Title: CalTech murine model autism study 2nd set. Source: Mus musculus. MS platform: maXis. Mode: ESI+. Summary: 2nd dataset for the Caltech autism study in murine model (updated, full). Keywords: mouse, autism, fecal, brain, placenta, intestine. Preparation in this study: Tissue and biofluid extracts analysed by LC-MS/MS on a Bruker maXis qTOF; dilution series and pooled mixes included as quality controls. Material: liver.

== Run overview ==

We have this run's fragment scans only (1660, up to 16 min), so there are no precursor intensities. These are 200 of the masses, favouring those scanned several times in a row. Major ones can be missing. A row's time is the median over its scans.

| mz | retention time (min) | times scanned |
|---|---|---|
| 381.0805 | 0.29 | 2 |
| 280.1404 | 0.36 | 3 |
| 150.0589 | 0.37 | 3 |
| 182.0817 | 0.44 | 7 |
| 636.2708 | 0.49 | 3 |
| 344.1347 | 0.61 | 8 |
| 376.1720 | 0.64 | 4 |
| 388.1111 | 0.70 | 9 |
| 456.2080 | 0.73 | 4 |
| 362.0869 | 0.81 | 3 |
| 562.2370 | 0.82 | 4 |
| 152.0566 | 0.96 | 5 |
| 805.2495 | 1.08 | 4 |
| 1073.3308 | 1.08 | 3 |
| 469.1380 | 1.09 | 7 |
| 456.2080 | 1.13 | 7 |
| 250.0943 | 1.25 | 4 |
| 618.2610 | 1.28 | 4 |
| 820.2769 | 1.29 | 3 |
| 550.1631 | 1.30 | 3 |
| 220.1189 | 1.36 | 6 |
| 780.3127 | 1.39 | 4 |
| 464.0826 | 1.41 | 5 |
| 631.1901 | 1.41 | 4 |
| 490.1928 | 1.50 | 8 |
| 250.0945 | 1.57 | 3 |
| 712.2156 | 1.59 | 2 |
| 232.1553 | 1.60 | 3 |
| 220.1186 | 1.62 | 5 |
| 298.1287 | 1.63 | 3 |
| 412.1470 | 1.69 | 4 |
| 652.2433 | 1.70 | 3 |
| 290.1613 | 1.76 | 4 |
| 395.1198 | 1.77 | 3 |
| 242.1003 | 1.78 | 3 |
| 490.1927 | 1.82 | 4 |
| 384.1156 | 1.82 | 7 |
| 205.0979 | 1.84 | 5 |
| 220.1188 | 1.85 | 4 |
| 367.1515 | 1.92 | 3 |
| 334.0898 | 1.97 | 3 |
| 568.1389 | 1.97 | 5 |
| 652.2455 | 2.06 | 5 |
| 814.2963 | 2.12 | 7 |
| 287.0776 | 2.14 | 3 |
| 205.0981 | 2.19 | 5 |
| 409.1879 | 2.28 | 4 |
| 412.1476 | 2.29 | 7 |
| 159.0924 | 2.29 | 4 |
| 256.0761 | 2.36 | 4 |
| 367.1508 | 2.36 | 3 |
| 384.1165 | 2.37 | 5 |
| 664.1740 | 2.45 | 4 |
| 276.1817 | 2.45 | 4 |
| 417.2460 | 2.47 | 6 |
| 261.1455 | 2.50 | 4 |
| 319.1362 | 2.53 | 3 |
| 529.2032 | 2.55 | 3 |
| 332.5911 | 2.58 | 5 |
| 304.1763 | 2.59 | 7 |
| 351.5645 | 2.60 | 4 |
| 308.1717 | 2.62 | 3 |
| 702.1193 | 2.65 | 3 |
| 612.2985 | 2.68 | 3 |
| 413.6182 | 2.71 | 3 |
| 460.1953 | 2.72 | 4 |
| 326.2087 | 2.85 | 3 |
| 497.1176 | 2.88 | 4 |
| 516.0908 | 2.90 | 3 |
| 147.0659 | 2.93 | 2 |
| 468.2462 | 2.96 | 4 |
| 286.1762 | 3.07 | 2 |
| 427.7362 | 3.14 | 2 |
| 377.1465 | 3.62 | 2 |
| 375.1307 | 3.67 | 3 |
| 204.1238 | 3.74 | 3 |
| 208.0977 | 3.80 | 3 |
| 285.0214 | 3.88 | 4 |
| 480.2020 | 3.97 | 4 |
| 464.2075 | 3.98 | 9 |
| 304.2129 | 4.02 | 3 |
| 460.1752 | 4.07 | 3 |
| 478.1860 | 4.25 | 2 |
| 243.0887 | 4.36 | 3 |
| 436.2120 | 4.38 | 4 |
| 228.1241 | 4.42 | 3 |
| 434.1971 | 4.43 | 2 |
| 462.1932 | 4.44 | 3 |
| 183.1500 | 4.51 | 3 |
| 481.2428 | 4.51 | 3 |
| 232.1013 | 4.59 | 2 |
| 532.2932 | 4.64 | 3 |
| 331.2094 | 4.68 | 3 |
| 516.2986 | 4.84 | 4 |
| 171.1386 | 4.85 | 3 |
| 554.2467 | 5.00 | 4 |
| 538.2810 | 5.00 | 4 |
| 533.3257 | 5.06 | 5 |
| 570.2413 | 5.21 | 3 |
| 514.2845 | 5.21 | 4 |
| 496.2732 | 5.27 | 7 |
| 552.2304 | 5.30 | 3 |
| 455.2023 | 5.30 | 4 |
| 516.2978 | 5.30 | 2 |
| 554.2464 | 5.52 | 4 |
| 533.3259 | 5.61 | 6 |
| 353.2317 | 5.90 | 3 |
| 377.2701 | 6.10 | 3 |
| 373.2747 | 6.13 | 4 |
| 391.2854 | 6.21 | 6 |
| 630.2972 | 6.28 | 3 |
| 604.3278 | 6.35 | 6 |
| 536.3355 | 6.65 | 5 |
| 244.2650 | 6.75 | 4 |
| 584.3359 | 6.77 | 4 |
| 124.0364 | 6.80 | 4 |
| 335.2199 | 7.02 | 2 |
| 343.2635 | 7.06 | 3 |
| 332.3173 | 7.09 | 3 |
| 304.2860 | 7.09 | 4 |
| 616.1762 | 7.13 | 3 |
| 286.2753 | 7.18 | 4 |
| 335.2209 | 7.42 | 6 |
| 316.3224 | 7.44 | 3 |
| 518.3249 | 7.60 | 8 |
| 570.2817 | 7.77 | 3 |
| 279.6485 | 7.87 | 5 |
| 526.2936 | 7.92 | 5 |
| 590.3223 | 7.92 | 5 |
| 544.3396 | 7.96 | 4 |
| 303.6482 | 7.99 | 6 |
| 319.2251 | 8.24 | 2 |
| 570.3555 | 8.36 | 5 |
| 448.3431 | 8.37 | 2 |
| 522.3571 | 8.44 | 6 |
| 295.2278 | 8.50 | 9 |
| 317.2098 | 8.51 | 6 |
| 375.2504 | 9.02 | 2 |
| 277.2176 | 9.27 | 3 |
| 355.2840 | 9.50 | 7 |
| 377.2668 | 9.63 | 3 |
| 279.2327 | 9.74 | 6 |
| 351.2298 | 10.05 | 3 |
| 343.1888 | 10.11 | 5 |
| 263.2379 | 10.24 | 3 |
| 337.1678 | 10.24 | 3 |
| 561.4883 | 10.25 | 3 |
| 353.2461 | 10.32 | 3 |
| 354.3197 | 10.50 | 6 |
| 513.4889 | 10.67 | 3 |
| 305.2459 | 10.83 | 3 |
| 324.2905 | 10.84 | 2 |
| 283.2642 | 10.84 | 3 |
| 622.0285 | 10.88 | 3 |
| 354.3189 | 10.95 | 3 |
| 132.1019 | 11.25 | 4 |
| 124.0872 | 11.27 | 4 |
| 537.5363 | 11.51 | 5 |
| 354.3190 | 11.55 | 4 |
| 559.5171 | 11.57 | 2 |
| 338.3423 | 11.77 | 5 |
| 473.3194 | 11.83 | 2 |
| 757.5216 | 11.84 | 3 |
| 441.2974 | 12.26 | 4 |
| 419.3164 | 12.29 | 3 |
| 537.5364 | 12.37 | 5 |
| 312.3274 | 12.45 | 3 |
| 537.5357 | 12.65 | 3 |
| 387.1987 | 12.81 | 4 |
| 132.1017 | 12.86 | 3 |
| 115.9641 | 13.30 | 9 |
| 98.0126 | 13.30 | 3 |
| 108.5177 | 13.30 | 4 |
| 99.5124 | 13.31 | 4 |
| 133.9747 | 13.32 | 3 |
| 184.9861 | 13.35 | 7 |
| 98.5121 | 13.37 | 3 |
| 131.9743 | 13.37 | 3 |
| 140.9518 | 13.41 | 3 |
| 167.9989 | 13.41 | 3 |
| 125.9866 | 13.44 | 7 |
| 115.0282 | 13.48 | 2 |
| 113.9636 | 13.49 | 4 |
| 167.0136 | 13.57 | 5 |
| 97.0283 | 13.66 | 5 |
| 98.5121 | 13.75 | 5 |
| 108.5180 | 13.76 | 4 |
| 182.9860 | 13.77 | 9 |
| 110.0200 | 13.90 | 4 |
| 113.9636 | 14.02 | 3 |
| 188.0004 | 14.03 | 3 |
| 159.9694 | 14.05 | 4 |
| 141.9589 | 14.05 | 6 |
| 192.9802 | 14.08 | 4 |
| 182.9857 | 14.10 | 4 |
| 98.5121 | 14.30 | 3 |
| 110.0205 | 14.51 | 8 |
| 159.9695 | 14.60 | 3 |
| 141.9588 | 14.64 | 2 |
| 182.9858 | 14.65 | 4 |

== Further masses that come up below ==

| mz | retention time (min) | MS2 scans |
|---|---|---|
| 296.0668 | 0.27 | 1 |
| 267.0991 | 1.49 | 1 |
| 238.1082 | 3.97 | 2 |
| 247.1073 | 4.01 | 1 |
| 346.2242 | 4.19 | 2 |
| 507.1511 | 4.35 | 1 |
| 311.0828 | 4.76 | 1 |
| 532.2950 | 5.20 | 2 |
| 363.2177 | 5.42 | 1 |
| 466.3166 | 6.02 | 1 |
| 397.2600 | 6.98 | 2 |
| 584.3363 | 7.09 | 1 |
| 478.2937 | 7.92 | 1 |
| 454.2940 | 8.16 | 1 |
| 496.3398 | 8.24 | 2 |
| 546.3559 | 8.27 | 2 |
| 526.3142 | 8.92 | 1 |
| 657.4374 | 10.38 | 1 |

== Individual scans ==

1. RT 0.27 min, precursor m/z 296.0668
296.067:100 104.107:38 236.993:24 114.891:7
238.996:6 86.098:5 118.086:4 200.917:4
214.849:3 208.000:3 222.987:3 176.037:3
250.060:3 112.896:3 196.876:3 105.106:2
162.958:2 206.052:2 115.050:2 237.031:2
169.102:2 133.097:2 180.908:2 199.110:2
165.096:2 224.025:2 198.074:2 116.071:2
Tentatively Glycero-3-phosphocholine, C[N+](C)(C)CCOP(=O)([O-])OCC(O)CO (C8H20NO6P, [M+K]+).
Assigned peaks:
86.098 C5H12N+
104.107 C5H14NO+
116.071 C5H10NO2+
118.086 C5H12NO2+
199.110 C7H20O4P+ (CKNO2 lost)
236.993 C5H11KO6P+ (C3H9N lost)
237.031 C6H15KO5P+ (C2H5NO lost)
250.060 C7H18KNO4P+ (CH2O2 lost)
296.067 C8H20KNO6P+ (precursor)
Possible structures for C8H20NO6P [M+K]+ (probability):
Glycero-3-phosphocholine, C[N+](C)(C)CCOP(=O)([O-])OCC(O)CO 0.58
beta-glycerylphosphocholine, C[N+](C)(C)CCOP(=O)([O-])OC(CO)CO 0.03
not listed 0.39

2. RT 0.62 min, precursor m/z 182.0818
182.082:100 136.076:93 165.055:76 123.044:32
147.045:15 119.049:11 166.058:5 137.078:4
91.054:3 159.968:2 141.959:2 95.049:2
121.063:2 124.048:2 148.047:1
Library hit: Tyrosine; C9H11NO3; [M+H]+; NC(Cc1ccc(O)cc1)C(=O)O.
Assigned peaks:
91.054 C7H7+ (C2H5NO3 lost)
95.049 C6H7O+ (C3H5NO2 lost)
119.049 C8H7O+ (CH5NO2 lost)
123.044 C7H7O2+ (C2H5NO lost)
136.076 C8H10NO+ (CH2O2 lost)
147.045 C9H7O2+ (H2O + NH3 lost)
165.055 C9H9O3+ (NH3 lost)
182.082 C9H12NO3+ (precursor)

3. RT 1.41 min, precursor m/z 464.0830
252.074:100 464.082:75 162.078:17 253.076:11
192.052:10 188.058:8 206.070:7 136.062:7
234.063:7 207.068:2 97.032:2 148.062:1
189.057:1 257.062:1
C14H18N5O11P, seen as [M+H]+. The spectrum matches 2-[[9-[(2S,3S,4R,5R)-3,4-dihydroxy-5-(phosphonooxymethyl)oxolan-2-yl]purin-6-yl]amino]butanedioic acid, O=C(O)CC(Nc1ncnc2c1ncn2C1OC(COP(=O)(O)O)C(O)C1O)C(=O)O (MSI level 2).
Assigned peaks:
136.062 C5H6N5+ protonated adenine
206.070 C6H13N3O3P+
464.082 C14H19N5O11P+ (precursor)

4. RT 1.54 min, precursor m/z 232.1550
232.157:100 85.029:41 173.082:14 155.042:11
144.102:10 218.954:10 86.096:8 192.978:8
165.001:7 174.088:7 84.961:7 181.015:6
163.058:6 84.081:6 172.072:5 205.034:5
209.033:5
Level 3: CAR 4:0 | C11H21NO4 | [M+H]+. Branching and the place of the chain on the backbone are not determined.
Assigned peaks:
84.081 C5H10N+
85.029 C4H5O2+
86.096 C5H12N+
144.102 C7H14NO2+ (C4H8O2 lost)
173.082 C8H13O4+ (C3H9N lost)
232.157 C11H22NO4+ (precursor)

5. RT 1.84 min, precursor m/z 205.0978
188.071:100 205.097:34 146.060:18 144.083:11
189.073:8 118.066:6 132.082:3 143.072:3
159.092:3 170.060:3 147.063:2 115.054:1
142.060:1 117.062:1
[M+H]+, C11H12N2O2, NC(Cc1c[nH]c2ccccc12)C(=O)O, Tryptophan [level 2] The spectrum does not separate it from O=C(O)CNCc1c[nH]c2ccccc12.
Assigned peaks:
118.066 C8H8N+ (C3H5NO2 lost)
132.082 C9H10N+ (C2H3NO2 lost)
146.060 C9H8NO+ (C2H5NO lost)
159.092 C10H11N2+ (CH2O2 lost)
170.060 C11H8NO+ (H2O + NH3 lost)
188.071 C11H10NO2+ (NH3 lost)
205.097 C11H13N2O2+ (precursor)

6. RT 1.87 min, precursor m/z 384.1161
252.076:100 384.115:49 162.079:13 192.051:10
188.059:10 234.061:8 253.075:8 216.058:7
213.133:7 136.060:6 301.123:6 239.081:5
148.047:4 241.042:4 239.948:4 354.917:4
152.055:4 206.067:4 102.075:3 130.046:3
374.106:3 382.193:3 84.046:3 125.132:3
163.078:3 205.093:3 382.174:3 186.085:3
Formula C14H17N5O8, ion [M+H]+. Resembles S-N6-succinyladenosine (N(c1ncnc2c1ncn2C1OC(CO)C(O)C1O)C(CC(=O)O)C(=O)O) but not peak for peak; possibly an isomer.
Assigned peaks:
136.060 C4H10NO4+
162.079 C9H10N2O+•
192.051 C6H10NO6+
234.061 C8H12NO7+
252.076 C11H12N2O5+•
253.075 C13H9N4O2+
384.115 C14H18N5O8+ (precursor)

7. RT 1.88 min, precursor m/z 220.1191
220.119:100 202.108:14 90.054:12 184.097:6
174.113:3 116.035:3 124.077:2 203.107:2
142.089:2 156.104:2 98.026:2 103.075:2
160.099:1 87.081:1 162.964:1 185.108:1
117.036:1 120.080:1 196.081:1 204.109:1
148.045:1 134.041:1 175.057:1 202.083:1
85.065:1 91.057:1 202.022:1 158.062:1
Formula C9H17NO5, ion [M+H]+. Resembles pantothenic acid (OC(=O)CCNC(=O)C(O)C(C)(C)CO) but not peak for peak; possibly an isomer.
Assigned peaks:
85.065 C5H9O+
87.081 C5H11O+
90.054 C3H8NO2+
103.075 C5H11O2+
116.035 C4H6NO3+
124.077 C7H10NO+
174.113 C8H16NO3+ (CH2O2 lost)
184.097 C9H14NO3+ (2 H2O lost)
202.108 C9H16NO4+ (H2O lost)
220.119 C9H18NO5+ (precursor)

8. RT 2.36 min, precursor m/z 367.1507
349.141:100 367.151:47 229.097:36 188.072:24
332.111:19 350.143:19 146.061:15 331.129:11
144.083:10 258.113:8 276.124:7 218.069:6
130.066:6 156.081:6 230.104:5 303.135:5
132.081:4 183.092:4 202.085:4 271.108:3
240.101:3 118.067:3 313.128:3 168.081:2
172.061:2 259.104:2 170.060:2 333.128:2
[M+H]+ of C17H22N2O7; probably 1-beta-D-Glucopyranosyl-L-tryptophan, NC(Cc1cn(C2OC(CO)C(O)C(O)C2O)c2ccccc12)C(=O)O or a near isomer.
Assigned peaks:
130.066 C9H8N+
146.061 C9H8NO+
156.081 C11H10N+
188.072 C11H10NO2+
229.097 C13H13N2O2+
230.104 C10H16NO5+
258.113 C15H16NO3+
276.124 C15H18NO4+ (C2H5NO3 lost)
303.135 C16H19N2O4+ (CH2O2 + H2O lost)
331.129 C17H19N2O5+ (2 H2O lost)
349.141 C17H21N2O6+ (H2O lost)
367.151 C17H23N2O7+ (precursor)

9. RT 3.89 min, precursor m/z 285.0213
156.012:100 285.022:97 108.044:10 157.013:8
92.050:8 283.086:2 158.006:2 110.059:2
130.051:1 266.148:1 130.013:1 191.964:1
Level 2: Sulfachloropyridazine | C10H9ClN4O2S | [M+H]+ | Nc1ccc(S(=O)(=O)Nc2ccc(Cl)nn2)cc1 Could also be Sulfaclozine (Nc1ccc(S(=O)(=O)Nc2cncc(Cl)n2)cc1).
Assigned peaks:
92.050 C6H6N+
108.044 C6H6NO+
156.012 C6H6NO2S+
285.022 C10H10ClN4O2S+ (precursor)

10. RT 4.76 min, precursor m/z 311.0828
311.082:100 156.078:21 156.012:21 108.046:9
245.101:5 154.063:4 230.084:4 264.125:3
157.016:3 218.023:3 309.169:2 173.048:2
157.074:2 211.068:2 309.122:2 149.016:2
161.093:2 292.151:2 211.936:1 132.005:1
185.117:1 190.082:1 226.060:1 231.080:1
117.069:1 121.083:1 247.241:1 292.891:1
Formula C12H14N4O4S, ion [M+H]+. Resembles Sulfadimethoxine (COc1cc(NS(=O)(=O)c2ccc(N)cc2)nc(OC)n1) but not peak for peak; possibly an isomer. Ambiguous: Sulfadoxine (COc1ncnc(NS(=O)(=O)c2ccc(N)cc2)c1OC) fits too.
Assigned peaks:
154.063 C8H10O3+•
156.012 C6H6NO2S+
156.078 C6H10N3O2+
218.023 C6H8N3O4S+ (C6H7N lost)
311.082 C12H15N4O4S+ (precursor)

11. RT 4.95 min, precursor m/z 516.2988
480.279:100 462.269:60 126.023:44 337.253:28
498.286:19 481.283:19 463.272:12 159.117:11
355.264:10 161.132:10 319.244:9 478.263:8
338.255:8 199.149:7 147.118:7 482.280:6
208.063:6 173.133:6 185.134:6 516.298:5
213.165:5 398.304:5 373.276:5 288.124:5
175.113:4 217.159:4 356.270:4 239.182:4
[M+H]+ of C26H45NO7S. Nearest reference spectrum taurohyocholic acid, CC(CCC(=O)NCCS(=O)(=O)O)C1CCC2C3C(O)C(O)C4CC(O)CCC4(C)C3CCC12C; the fit is partial, so an isomer is as likely. Ambiguous: Taurocholic acid (CC(CCC(O)=NCCS(=O)(=O)O)C1CCC2C3C(O)CC4CC(O)CCC4(C)C3CC(O)C12C) fits too.
Assigned peaks:
126.023 C2H8NO3S+
147.118 C11H15+
159.117 C12H15+
161.132 C12H17+
173.133 C13H17+
175.113 C12H15O+
185.134 C14H17+
199.149 C15H19+
208.063 C7H14NO4S+
213.165 C16H21+
337.253 C24H33O+
355.264 C24H35O2+
462.269 C26H40NO4S+ (3 H2O lost)
480.279 C26H42NO5S+ (2 H2O lost)
516.298 C26H46NO7S+ (precursor)

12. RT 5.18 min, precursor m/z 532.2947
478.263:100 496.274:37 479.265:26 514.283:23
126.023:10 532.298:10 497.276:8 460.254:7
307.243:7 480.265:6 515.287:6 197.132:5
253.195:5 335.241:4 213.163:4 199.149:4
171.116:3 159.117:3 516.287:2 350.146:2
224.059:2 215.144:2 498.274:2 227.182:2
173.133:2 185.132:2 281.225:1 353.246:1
Tentatively CC(CC(O)C(=O)NCCS(=O)(=O)O)C1CCC2C3C(O)CC4CC(O)CCC4(C)C3CC(O)C12C or a related isomer (C26H45NO8S, [M+H]+). Class: Steroids and steroid derivatives.
Assigned peaks:
126.023 C2H8NO3S+
197.132 C15H17+
199.149 C15H19+
253.195 C19H25+
307.243 C23H31+
460.254 C26H38NO4S+
478.263 C26H40NO5S+ (3 H2O lost)
496.274 C26H42NO6S+ (2 H2O lost)
514.283 C26H44NO7S+ (H2O lost)
532.298 C26H46NO8S+ (precursor)
Possible structures for C26H45NO8S [M+H]+ (probability):
CC(CC(O)C(=O)NCCS(=O)(=O)O)C1CCC2C3C(O)CC4CC(O)CCC4(C)C3CC(O)C12C 0.20
CC(CC(O)C(=O)NCCS(=O)(=O)O)C1CC(O)C2C3C(O)CC4CC(O)CCC4(C)C3CCC12C 0.03
not listed 0.77

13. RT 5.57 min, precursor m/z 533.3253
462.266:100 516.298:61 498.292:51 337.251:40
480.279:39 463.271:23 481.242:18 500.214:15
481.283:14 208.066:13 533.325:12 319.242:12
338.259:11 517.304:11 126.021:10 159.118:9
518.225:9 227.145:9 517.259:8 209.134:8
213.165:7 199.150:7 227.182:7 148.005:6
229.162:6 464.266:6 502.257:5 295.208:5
Level 3: C26H45NO7S | [M+NH4]+ | Taurocholic acid or isomer | CC(CCC(O)=NCCS(=O)(=O)O)C1CCC2C3C(O)CC4CC(O)CCC4(C)C3CC(O)C12C.
Assigned peaks:
159.118 C12H15+
199.150 C15H19+
208.066 C7H14NO4S+
213.165 C16H21+
227.145 C16H19O+
227.182 C14H27S+
229.162 C13H25OS+
295.208 C13H31N2O3S+
338.259 C19H34N2O3+•
480.279 C26H42NO5S+ (2 H2O + NH3 lost)
498.292 C26H44NO6S+ (H2O + NH3 lost)
516.298 C26H46NO7S+ (NH3 lost)
533.325 C26H49N2O7S+ (precursor)

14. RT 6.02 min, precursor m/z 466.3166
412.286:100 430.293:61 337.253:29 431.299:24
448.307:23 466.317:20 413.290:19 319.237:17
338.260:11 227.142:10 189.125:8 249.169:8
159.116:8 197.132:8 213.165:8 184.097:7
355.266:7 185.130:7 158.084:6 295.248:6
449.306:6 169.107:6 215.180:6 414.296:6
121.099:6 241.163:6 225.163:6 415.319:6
Tentatively glycocholic acid, CC(CCC(=O)NCC(=O)O)C1CCC2C3C(O)CC4CC(O)CCC4(C)C3CC(O)C12C (C26H43NO6, [M+H]+).
Assigned peaks:
184.097 C9H14NO3+
213.165 C16H21+
215.180 C16H23+
249.169 C12H25O5+
337.253 C24H33O+
338.260 C24H34O+•
355.266 C24H35O2+
412.286 C26H38NO3+ (3 H2O lost)
448.307 C26H42NO5+ (H2O lost)
466.317 C26H44NO6+ (precursor)
Possible structures for C26H43NO6 [M+H]+ (probability):
glycocholic acid, CC(CCC(=O)NCC(=O)O)C1CCC2C3C(O)CC4CC(O)CCC4(C)C3CC(O)C12C 0.51
CC(CCC(=O)NCC(=O)O)C1CCC2C3(O)CCC4CC(O)CCC4(C)C3CC(O)C12C 0.04
not listed 0.45

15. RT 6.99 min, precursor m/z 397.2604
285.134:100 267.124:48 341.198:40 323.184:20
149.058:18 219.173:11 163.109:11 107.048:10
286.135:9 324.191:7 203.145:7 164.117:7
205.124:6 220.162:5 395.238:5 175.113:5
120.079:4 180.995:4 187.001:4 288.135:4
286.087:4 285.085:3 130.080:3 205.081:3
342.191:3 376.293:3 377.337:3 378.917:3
Tentatively CC(C)(C)c1cc(CCC(=O)OCC(CO)(CO)CO)cc(C(C)(C)C)c1O or a related isomer (C22H36O6, [M+H]+).
Assigned peaks:
175.113 C12H15O+
203.145 C14H19O+
205.124 C13H17O2+
219.173 C15H23O+
267.124 C14H19O5+
285.134 C14H21O6+
341.198 C18H29O6+ (C4H8 lost)
Possible structures for C22H36O6 [M+H]+ (probability):
CC(C)(C)c1cc(CCC(=O)OCC(CO)(CO)CO)cc(C(C)(C)C)c1O 0.43
not listed 0.57

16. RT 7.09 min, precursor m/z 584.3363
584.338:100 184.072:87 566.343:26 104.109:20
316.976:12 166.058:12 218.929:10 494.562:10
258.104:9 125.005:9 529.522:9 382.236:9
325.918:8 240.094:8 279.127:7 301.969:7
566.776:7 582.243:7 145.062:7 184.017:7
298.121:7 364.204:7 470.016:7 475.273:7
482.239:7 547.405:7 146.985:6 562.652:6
Tentatively the lipid PC 22:5 (C30H50NO8P, [M+H]+).

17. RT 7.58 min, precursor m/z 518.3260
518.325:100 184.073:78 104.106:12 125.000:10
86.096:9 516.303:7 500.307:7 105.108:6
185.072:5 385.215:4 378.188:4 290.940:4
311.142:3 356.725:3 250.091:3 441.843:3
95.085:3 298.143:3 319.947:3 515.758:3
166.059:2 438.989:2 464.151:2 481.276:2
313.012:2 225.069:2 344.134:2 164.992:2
Fragments are those of a lysophosphatidylcholine. Mass fits LPC 18:3, C26H48NO7P, as [M+H]+. The chain is known only by its carbons and double bonds.
Assigned peaks:
86.096 C5H12N+
104.106 C5H14NO+
125.000 C2H6O4P+
184.073 C5H15NO4P+
385.215 C20H34O5P+
518.325 C26H49NO7P+ (precursor)

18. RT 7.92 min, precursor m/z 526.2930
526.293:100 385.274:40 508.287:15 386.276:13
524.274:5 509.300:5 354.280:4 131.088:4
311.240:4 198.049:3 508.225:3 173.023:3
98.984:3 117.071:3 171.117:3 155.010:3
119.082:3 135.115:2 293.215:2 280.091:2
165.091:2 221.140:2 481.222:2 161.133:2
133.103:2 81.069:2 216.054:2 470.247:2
Fragments are those of a lysophosphatidylethanolamine. Mass fits LPE 22:6, C27H44NO7P, as [M+H]+. Double-bond position and branching are not determined.
Assigned peaks:
98.984 H4O4P+
117.071 C9H9+
133.103 C10H13+
161.133 C12H17+
165.091 C10H13O2+
171.117 C13H15+
311.240 C22H31O+
385.274 C25H37O3+
508.287 C27H43NO6P+ (H2O lost)
526.293 C27H45NO7P+ (precursor)

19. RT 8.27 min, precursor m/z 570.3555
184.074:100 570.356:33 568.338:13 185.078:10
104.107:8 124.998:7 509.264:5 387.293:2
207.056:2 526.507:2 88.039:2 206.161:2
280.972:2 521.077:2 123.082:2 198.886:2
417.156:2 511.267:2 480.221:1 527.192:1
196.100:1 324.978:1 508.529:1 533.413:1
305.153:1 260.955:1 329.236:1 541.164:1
Level 3: LPC 22:5 | C30H52NO7P | [M+H]+.
Assigned peaks:
104.107 C5H14NO+
184.074 C5H15NO4P+
570.356 C30H53NO7P+ (precursor)

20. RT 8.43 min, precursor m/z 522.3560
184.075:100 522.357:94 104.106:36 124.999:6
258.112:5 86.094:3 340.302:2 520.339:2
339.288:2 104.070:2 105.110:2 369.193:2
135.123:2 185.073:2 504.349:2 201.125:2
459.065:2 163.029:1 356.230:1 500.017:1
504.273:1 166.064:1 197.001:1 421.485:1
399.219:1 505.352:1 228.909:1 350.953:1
lysophosphatidylcholine; LPC 18:1; C26H52NO7P; [M+H]+.
Assigned peaks:
104.106 C5H14NO+
124.999 C2H6O4P+
184.075 C5H15NO4P+
522.357 C26H53NO7P+ (precursor)

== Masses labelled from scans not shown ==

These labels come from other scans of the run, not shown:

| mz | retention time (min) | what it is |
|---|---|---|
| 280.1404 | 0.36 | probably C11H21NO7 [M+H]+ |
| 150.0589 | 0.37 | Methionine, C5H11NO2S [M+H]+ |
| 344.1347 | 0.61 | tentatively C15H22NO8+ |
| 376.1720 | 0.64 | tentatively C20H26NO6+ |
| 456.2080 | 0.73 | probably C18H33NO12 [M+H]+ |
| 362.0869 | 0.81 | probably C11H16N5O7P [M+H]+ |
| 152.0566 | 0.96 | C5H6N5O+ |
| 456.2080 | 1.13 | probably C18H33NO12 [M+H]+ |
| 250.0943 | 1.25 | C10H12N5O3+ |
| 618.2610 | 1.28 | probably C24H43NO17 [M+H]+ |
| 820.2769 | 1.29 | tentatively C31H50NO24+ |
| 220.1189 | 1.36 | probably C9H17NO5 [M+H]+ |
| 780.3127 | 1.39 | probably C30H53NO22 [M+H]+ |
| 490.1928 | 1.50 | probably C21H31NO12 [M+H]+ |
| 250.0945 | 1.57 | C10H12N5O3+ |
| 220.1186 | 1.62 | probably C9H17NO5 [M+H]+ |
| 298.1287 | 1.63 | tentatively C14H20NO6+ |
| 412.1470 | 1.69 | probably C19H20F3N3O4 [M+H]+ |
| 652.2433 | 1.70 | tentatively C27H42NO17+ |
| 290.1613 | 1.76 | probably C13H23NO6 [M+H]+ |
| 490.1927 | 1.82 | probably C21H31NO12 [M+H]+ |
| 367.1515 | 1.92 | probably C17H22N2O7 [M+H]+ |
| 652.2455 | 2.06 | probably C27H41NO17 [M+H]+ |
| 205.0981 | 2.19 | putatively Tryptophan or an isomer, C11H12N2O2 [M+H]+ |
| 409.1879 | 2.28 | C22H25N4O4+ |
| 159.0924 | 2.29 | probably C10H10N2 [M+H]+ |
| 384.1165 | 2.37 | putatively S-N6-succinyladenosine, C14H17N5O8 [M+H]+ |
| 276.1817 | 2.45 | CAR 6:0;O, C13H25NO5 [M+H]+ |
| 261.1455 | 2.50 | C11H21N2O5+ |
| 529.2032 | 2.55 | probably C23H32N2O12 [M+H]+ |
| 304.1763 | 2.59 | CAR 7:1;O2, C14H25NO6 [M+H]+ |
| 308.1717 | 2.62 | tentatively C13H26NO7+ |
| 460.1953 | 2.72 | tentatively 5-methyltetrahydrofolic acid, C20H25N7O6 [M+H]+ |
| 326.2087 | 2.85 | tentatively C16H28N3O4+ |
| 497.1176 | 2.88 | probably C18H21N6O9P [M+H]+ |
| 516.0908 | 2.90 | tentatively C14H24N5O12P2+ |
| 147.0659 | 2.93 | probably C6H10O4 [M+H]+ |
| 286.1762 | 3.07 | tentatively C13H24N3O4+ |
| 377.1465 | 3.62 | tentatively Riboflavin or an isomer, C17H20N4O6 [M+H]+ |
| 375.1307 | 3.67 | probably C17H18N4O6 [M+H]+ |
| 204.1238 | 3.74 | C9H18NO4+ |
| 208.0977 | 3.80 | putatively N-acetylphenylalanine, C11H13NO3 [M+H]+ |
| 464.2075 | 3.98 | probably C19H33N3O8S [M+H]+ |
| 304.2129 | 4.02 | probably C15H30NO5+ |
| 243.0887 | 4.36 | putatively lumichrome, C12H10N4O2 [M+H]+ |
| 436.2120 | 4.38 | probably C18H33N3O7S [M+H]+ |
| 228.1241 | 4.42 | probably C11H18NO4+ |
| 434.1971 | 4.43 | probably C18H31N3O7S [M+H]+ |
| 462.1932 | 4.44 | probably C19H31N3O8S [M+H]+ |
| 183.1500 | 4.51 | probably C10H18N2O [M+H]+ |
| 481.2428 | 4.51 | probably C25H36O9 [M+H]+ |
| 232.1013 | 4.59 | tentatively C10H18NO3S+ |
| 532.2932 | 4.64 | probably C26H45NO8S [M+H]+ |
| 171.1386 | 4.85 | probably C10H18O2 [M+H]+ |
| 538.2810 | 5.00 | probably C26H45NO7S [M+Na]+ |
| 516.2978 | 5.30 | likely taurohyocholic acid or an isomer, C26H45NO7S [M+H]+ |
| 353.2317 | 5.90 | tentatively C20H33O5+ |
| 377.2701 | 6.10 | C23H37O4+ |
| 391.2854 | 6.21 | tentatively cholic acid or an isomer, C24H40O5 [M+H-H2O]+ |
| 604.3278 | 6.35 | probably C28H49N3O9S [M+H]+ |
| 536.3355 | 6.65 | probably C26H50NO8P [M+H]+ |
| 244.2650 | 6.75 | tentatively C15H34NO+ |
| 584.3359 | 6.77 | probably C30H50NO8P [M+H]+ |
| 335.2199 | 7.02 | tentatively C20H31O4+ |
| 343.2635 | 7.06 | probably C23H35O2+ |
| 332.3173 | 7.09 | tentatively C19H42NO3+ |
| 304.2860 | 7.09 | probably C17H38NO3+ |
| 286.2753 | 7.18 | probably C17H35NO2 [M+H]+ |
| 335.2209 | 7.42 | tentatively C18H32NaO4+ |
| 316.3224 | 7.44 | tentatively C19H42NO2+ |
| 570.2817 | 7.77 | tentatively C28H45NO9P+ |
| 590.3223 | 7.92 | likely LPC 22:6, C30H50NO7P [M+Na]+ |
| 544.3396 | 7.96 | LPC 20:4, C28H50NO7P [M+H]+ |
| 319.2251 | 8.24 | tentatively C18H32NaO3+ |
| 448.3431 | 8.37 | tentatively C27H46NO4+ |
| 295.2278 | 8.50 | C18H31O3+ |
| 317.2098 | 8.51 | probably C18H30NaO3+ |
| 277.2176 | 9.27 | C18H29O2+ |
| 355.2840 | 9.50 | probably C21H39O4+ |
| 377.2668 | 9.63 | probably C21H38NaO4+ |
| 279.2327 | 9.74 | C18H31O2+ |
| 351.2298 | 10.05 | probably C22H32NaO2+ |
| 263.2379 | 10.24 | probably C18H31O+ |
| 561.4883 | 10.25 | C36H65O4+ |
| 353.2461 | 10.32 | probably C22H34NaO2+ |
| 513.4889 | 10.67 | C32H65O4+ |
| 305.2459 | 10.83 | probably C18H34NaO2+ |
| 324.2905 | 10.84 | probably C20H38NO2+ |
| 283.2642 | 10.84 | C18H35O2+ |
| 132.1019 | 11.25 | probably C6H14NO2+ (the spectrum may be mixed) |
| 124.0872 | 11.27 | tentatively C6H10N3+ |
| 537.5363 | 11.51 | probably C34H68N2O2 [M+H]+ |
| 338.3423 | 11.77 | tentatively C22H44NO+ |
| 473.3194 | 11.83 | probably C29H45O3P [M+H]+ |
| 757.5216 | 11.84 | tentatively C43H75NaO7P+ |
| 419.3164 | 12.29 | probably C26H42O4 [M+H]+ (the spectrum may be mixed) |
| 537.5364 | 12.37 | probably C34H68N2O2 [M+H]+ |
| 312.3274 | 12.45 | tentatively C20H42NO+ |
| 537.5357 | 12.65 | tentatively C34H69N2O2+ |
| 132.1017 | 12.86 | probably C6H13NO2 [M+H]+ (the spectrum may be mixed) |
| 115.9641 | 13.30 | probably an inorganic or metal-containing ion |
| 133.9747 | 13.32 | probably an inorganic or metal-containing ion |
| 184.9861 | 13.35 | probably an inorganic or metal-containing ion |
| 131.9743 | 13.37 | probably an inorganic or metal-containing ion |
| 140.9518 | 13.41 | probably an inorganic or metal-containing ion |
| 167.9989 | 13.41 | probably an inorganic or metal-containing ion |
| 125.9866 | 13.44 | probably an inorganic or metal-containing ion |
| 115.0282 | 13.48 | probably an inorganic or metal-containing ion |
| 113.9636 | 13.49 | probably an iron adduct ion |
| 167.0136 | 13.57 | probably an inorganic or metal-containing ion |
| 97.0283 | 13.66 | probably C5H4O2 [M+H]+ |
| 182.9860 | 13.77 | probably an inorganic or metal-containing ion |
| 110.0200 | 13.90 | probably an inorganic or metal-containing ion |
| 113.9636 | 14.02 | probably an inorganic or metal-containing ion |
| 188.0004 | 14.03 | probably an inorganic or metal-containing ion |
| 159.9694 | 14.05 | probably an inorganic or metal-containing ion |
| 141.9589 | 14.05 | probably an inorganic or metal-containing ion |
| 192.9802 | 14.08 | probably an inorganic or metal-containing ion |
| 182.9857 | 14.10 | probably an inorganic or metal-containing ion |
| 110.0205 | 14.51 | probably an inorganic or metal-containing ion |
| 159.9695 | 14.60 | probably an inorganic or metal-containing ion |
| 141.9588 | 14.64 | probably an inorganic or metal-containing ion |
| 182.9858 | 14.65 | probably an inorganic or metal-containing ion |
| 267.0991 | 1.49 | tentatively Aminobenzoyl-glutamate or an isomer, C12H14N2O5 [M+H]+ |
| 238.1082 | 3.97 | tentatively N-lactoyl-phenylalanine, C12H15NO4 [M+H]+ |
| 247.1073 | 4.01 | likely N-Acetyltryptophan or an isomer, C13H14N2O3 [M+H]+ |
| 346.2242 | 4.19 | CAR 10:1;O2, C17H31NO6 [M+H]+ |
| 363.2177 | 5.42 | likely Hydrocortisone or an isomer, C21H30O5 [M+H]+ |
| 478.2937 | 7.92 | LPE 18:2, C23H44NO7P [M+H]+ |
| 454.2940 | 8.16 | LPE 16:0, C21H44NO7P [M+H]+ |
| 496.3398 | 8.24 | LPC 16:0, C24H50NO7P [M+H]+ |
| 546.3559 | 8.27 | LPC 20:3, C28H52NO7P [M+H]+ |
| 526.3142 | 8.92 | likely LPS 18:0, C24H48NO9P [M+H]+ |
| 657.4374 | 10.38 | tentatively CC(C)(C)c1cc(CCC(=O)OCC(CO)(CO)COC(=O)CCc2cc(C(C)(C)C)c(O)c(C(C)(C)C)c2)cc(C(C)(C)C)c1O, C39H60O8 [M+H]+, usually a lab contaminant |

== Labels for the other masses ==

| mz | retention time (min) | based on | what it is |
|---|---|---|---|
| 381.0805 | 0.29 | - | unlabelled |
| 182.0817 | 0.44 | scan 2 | putatively Tyrosine, C9H11NO3 [M+H]+ |
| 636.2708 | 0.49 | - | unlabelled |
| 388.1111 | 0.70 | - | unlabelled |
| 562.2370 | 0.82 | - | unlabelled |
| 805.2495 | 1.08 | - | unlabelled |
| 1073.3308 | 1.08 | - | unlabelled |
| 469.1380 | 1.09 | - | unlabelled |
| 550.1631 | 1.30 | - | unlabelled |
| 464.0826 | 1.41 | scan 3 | putatively 2-[[9-[(2S,3S,4R,5R)-3,4-dihydroxy-5-(phosphonooxymethyl)oxolan-2-yl]purin-6-yl]amino]butanedioic acid, C14H18N5O11P [M+H]+ |
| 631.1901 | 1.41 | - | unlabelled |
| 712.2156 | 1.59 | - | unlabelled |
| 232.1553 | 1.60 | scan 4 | CAR 4:0, C11H21NO4 [M+H]+ |
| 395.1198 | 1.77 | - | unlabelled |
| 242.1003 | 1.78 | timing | probably [M+Na]+ of the molecule that gives 220.1188 (tentatively pantothenic acid or an isomer) |
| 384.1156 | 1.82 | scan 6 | tentatively S-N6-succinyladenosine or an isomer, C14H17N5O8 [M+H]+ |
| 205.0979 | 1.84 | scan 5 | putatively Tryptophan or an isomer, C11H12N2O2 [M+H]+ |
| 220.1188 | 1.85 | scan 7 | tentatively pantothenic acid or an isomer, C9H17NO5 [M+H]+ |
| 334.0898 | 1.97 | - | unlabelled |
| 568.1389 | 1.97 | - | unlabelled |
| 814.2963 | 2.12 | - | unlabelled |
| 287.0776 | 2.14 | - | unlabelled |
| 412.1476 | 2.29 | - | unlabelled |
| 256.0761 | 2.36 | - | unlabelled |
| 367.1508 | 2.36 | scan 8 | likely 1-beta-D-Glucopyranosyl-L-tryptophan or an isomer, C17H22N2O7 [M+H]+ |
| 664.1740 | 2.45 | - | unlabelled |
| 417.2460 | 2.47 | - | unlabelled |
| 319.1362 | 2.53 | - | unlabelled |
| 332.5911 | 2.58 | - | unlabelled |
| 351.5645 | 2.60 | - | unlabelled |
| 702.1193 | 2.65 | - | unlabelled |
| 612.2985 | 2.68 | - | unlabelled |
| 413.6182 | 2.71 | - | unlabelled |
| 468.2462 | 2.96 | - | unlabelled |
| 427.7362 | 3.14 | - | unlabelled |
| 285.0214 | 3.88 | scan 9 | putatively Sulfachloropyridazine or an isomer, C10H9ClN4O2S [M+H]+, often an added standard |
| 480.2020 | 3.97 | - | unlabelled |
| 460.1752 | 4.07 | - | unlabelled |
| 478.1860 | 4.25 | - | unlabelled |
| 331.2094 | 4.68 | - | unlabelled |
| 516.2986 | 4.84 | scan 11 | tentatively taurohyocholic acid or an isomer, C26H45NO7S [M+H]+ |
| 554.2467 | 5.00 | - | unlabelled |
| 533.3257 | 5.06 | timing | probably [M+NH4]+ of the molecule that gives 538.2810 (C26H45NO7S) |
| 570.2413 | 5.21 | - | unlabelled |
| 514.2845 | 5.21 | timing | probably [M+H-H2O]+ of the molecule that gives 532.2950 (C26H45NO8S) |
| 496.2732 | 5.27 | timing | probably [M+H-2H2O]+ of the molecule that gives 532.2950 (C26H45NO8S) |
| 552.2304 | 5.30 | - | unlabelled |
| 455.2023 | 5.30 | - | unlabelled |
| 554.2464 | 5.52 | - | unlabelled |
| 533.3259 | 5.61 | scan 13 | tentatively Taurocholic acid or an isomer, C26H45NO7S [M+NH4]+ |
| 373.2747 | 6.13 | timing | probably [M+H-2H2O]+ of the molecule that gives 391.2854 (tentatively cholic acid or an isomer) |
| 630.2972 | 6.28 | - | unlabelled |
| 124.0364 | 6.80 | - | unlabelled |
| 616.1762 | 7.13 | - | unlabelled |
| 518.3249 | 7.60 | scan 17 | LPC 18:3, C26H48NO7P [M+H]+ |
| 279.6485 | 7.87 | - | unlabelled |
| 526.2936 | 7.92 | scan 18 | LPE 22:6, C27H44NO7P [M+H]+ |
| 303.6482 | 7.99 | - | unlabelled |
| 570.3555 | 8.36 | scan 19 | LPC 22:5, C30H52NO7P [M+H]+ |
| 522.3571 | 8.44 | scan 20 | LPC 18:1, C26H52NO7P [M+H]+ |
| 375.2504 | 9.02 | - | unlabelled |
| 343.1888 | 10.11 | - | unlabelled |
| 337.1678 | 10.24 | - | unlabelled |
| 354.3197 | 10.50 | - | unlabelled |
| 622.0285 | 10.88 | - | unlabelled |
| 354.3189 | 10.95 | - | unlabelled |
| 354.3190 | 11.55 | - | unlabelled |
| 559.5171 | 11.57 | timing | probably [M+Na]+ of the molecule that gives 537.5363 (C34H68N2O2) |
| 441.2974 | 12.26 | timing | probably [M+Na]+ of the molecule that gives 419.3164 (C26H42O4) |
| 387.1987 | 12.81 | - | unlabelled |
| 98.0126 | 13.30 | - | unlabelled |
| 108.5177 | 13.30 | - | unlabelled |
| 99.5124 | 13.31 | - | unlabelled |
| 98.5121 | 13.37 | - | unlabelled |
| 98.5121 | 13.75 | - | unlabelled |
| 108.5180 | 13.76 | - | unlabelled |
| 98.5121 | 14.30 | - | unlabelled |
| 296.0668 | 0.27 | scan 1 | tentatively Glycero-3-phosphocholine, C8H20NO6P [M+K]+ |
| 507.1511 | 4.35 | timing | probably [2M+Na]+ of the molecule that gives 243.0887 (putatively lumichrome) |
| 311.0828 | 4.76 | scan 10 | tentatively Sulfadimethoxine or an isomer, C12H14N4O4S [M+H]+, often an added standard |
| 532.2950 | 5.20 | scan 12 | tentatively CC(CC(O)C(=O)NCCS(=O)(=O)O)C1CCC2C3C(O)CC4CC(O)CCC4(C)C3CC(O)C12C or an isomer, C26H45NO8S [M+H]+ |
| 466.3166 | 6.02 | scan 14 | tentatively glycocholic acid, C26H43NO6 [M+H]+ |
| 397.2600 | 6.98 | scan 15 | tentatively CC(C)(C)c1cc(CCC(=O)OCC(CO)(CO)CO)cc(C(C)(C)C)c1O or an isomer, C22H36O6 [M+H]+, usually a lab contaminant |
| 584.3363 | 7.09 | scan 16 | tentatively PC 22:5, C30H50NO8P [M+H]+ |

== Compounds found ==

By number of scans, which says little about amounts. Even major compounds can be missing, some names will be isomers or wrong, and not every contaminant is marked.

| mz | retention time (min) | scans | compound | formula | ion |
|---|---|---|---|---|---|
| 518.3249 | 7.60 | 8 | LPC 18:3 | C26H48NO7P | [M+H]+ |
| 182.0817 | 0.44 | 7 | putatively Tyrosine | C9H11NO3 | [M+H]+ |
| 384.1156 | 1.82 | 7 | tentatively S-N6-succinyladenosine or an isomer | C14H17N5O8 | [M+H]+ |
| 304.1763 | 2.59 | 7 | CAR 7:1;O2 | C14H25NO6 | [M+H]+ |
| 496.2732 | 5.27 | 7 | tentatively CC(CC(O)C(=O)NCCS(=O)(=O)O)C1CCC2C3C(O)CC4CC(O)CCC4(C)C3CC(O)C12C or an isomer | C26H45NO8S | probably [M+H-2H2O]+ |
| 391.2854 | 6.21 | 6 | tentatively cholic acid or an isomer | C24H40O5 | [M+H-H2O]+ |
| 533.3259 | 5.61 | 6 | tentatively Taurocholic acid or an isomer | C26H45NO7S | [M+NH4]+ |
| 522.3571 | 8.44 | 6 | LPC 18:1 | C26H52NO7P | [M+H]+ |
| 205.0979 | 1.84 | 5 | putatively Tryptophan or an isomer | C11H12N2O2 | [M+H]+ |
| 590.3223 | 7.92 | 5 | likely LPC 22:6 | C30H50NO7P | [M+Na]+ |
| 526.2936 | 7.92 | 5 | LPE 22:6 | C27H44NO7P | [M+H]+ |
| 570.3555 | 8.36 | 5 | LPC 22:5 | C30H52NO7P | [M+H]+ |
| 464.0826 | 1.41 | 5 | putatively 2-[[9-[(2S,3S,4R,5R)-3,4-dihydroxy-5-(phosphonooxymethyl)oxolan-2-yl]purin-6-yl]amino]butanedioic acid | C14H18N5O11P | [M+H]+ |
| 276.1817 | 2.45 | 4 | CAR 6:0;O | C13H25NO5 | [M+H]+ |
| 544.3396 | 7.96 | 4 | LPC 20:4 | C28H50NO7P | [M+H]+ |
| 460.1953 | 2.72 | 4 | tentatively 5-methyltetrahydrofolic acid | C20H25N7O6 | [M+H]+ |
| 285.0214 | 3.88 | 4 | putatively Sulfachloropyridazine or an isomer, often an added standard | C10H9ClN4O2S | [M+H]+ |
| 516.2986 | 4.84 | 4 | tentatively taurohyocholic acid or an isomer | C26H45NO7S | [M+H]+ |
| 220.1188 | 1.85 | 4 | tentatively pantothenic acid or an isomer | C9H17NO5 | [M+H]+ |
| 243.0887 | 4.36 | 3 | putatively lumichrome | C12H10N4O2 | [M+H]+ |
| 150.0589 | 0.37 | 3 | Methionine | C5H11NO2S | [M+H]+ |
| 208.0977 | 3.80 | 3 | putatively N-acetylphenylalanine | C11H13NO3 | [M+H]+ |
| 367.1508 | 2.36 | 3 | likely 1-beta-D-Glucopyranosyl-L-tryptophan or an isomer | C17H22N2O7 | [M+H]+ |
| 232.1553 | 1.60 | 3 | CAR 4:0 | C11H21NO4 | [M+H]+ |
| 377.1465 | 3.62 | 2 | tentatively Riboflavin or an isomer | C17H20N4O6 | [M+H]+ |
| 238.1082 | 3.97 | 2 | tentatively N-lactoyl-phenylalanine | C12H15NO4 | [M+H]+ |
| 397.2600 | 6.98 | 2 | tentatively CC(C)(C)c1cc(CCC(=O)OCC(CO)(CO)CO)cc(C(C)(C)C)c1O or an isomer, usually a lab contaminant | C22H36O6 | [M+H]+ |
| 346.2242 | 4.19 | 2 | CAR 10:1;O2 | C17H31NO6 | [M+H]+ |
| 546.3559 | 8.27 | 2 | LPC 20:3 | C28H52NO7P | [M+H]+ |
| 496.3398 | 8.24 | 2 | LPC 16:0 | C24H50NO7P | [M+H]+ |
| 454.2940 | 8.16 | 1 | LPE 16:0 | C21H44NO7P | [M+H]+ |
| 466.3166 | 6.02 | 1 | tentatively glycocholic acid | C26H43NO6 | [M+H]+ |
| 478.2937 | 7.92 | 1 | LPE 18:2 | C23H44NO7P | [M+H]+ |
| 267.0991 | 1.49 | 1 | tentatively Aminobenzoyl-glutamate or an isomer | C12H14N2O5 | [M+H]+ |
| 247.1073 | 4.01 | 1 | likely N-Acetyltryptophan or an isomer | C13H14N2O3 | [M+H]+ |
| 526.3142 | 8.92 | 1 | likely LPS 18:0 | C24H48NO9P | [M+H]+ |
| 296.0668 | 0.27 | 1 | tentatively Glycero-3-phosphocholine | C8H20NO6P | [M+K]+ |
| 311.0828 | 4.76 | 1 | tentatively Sulfadimethoxine or an isomer, often an added standard | C12H14N4O4S | [M+H]+ |
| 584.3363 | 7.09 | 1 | tentatively PC 22:5 | C30H50NO8P | [M+H]+ |
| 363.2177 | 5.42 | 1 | likely Hydrocortisone or an isomer | C21H30O5 | [M+H]+ |
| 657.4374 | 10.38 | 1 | tentatively CC(C)(C)c1cc(CCC(=O)OCC(CO)(CO)COC(=O)CCc2cc(C(C)(C)C)c(O)c(C(C)(C)C)c2)cc(C(C)(C)C)c1O, usually a lab contaminant | C39H60O8 | [M+H]+ |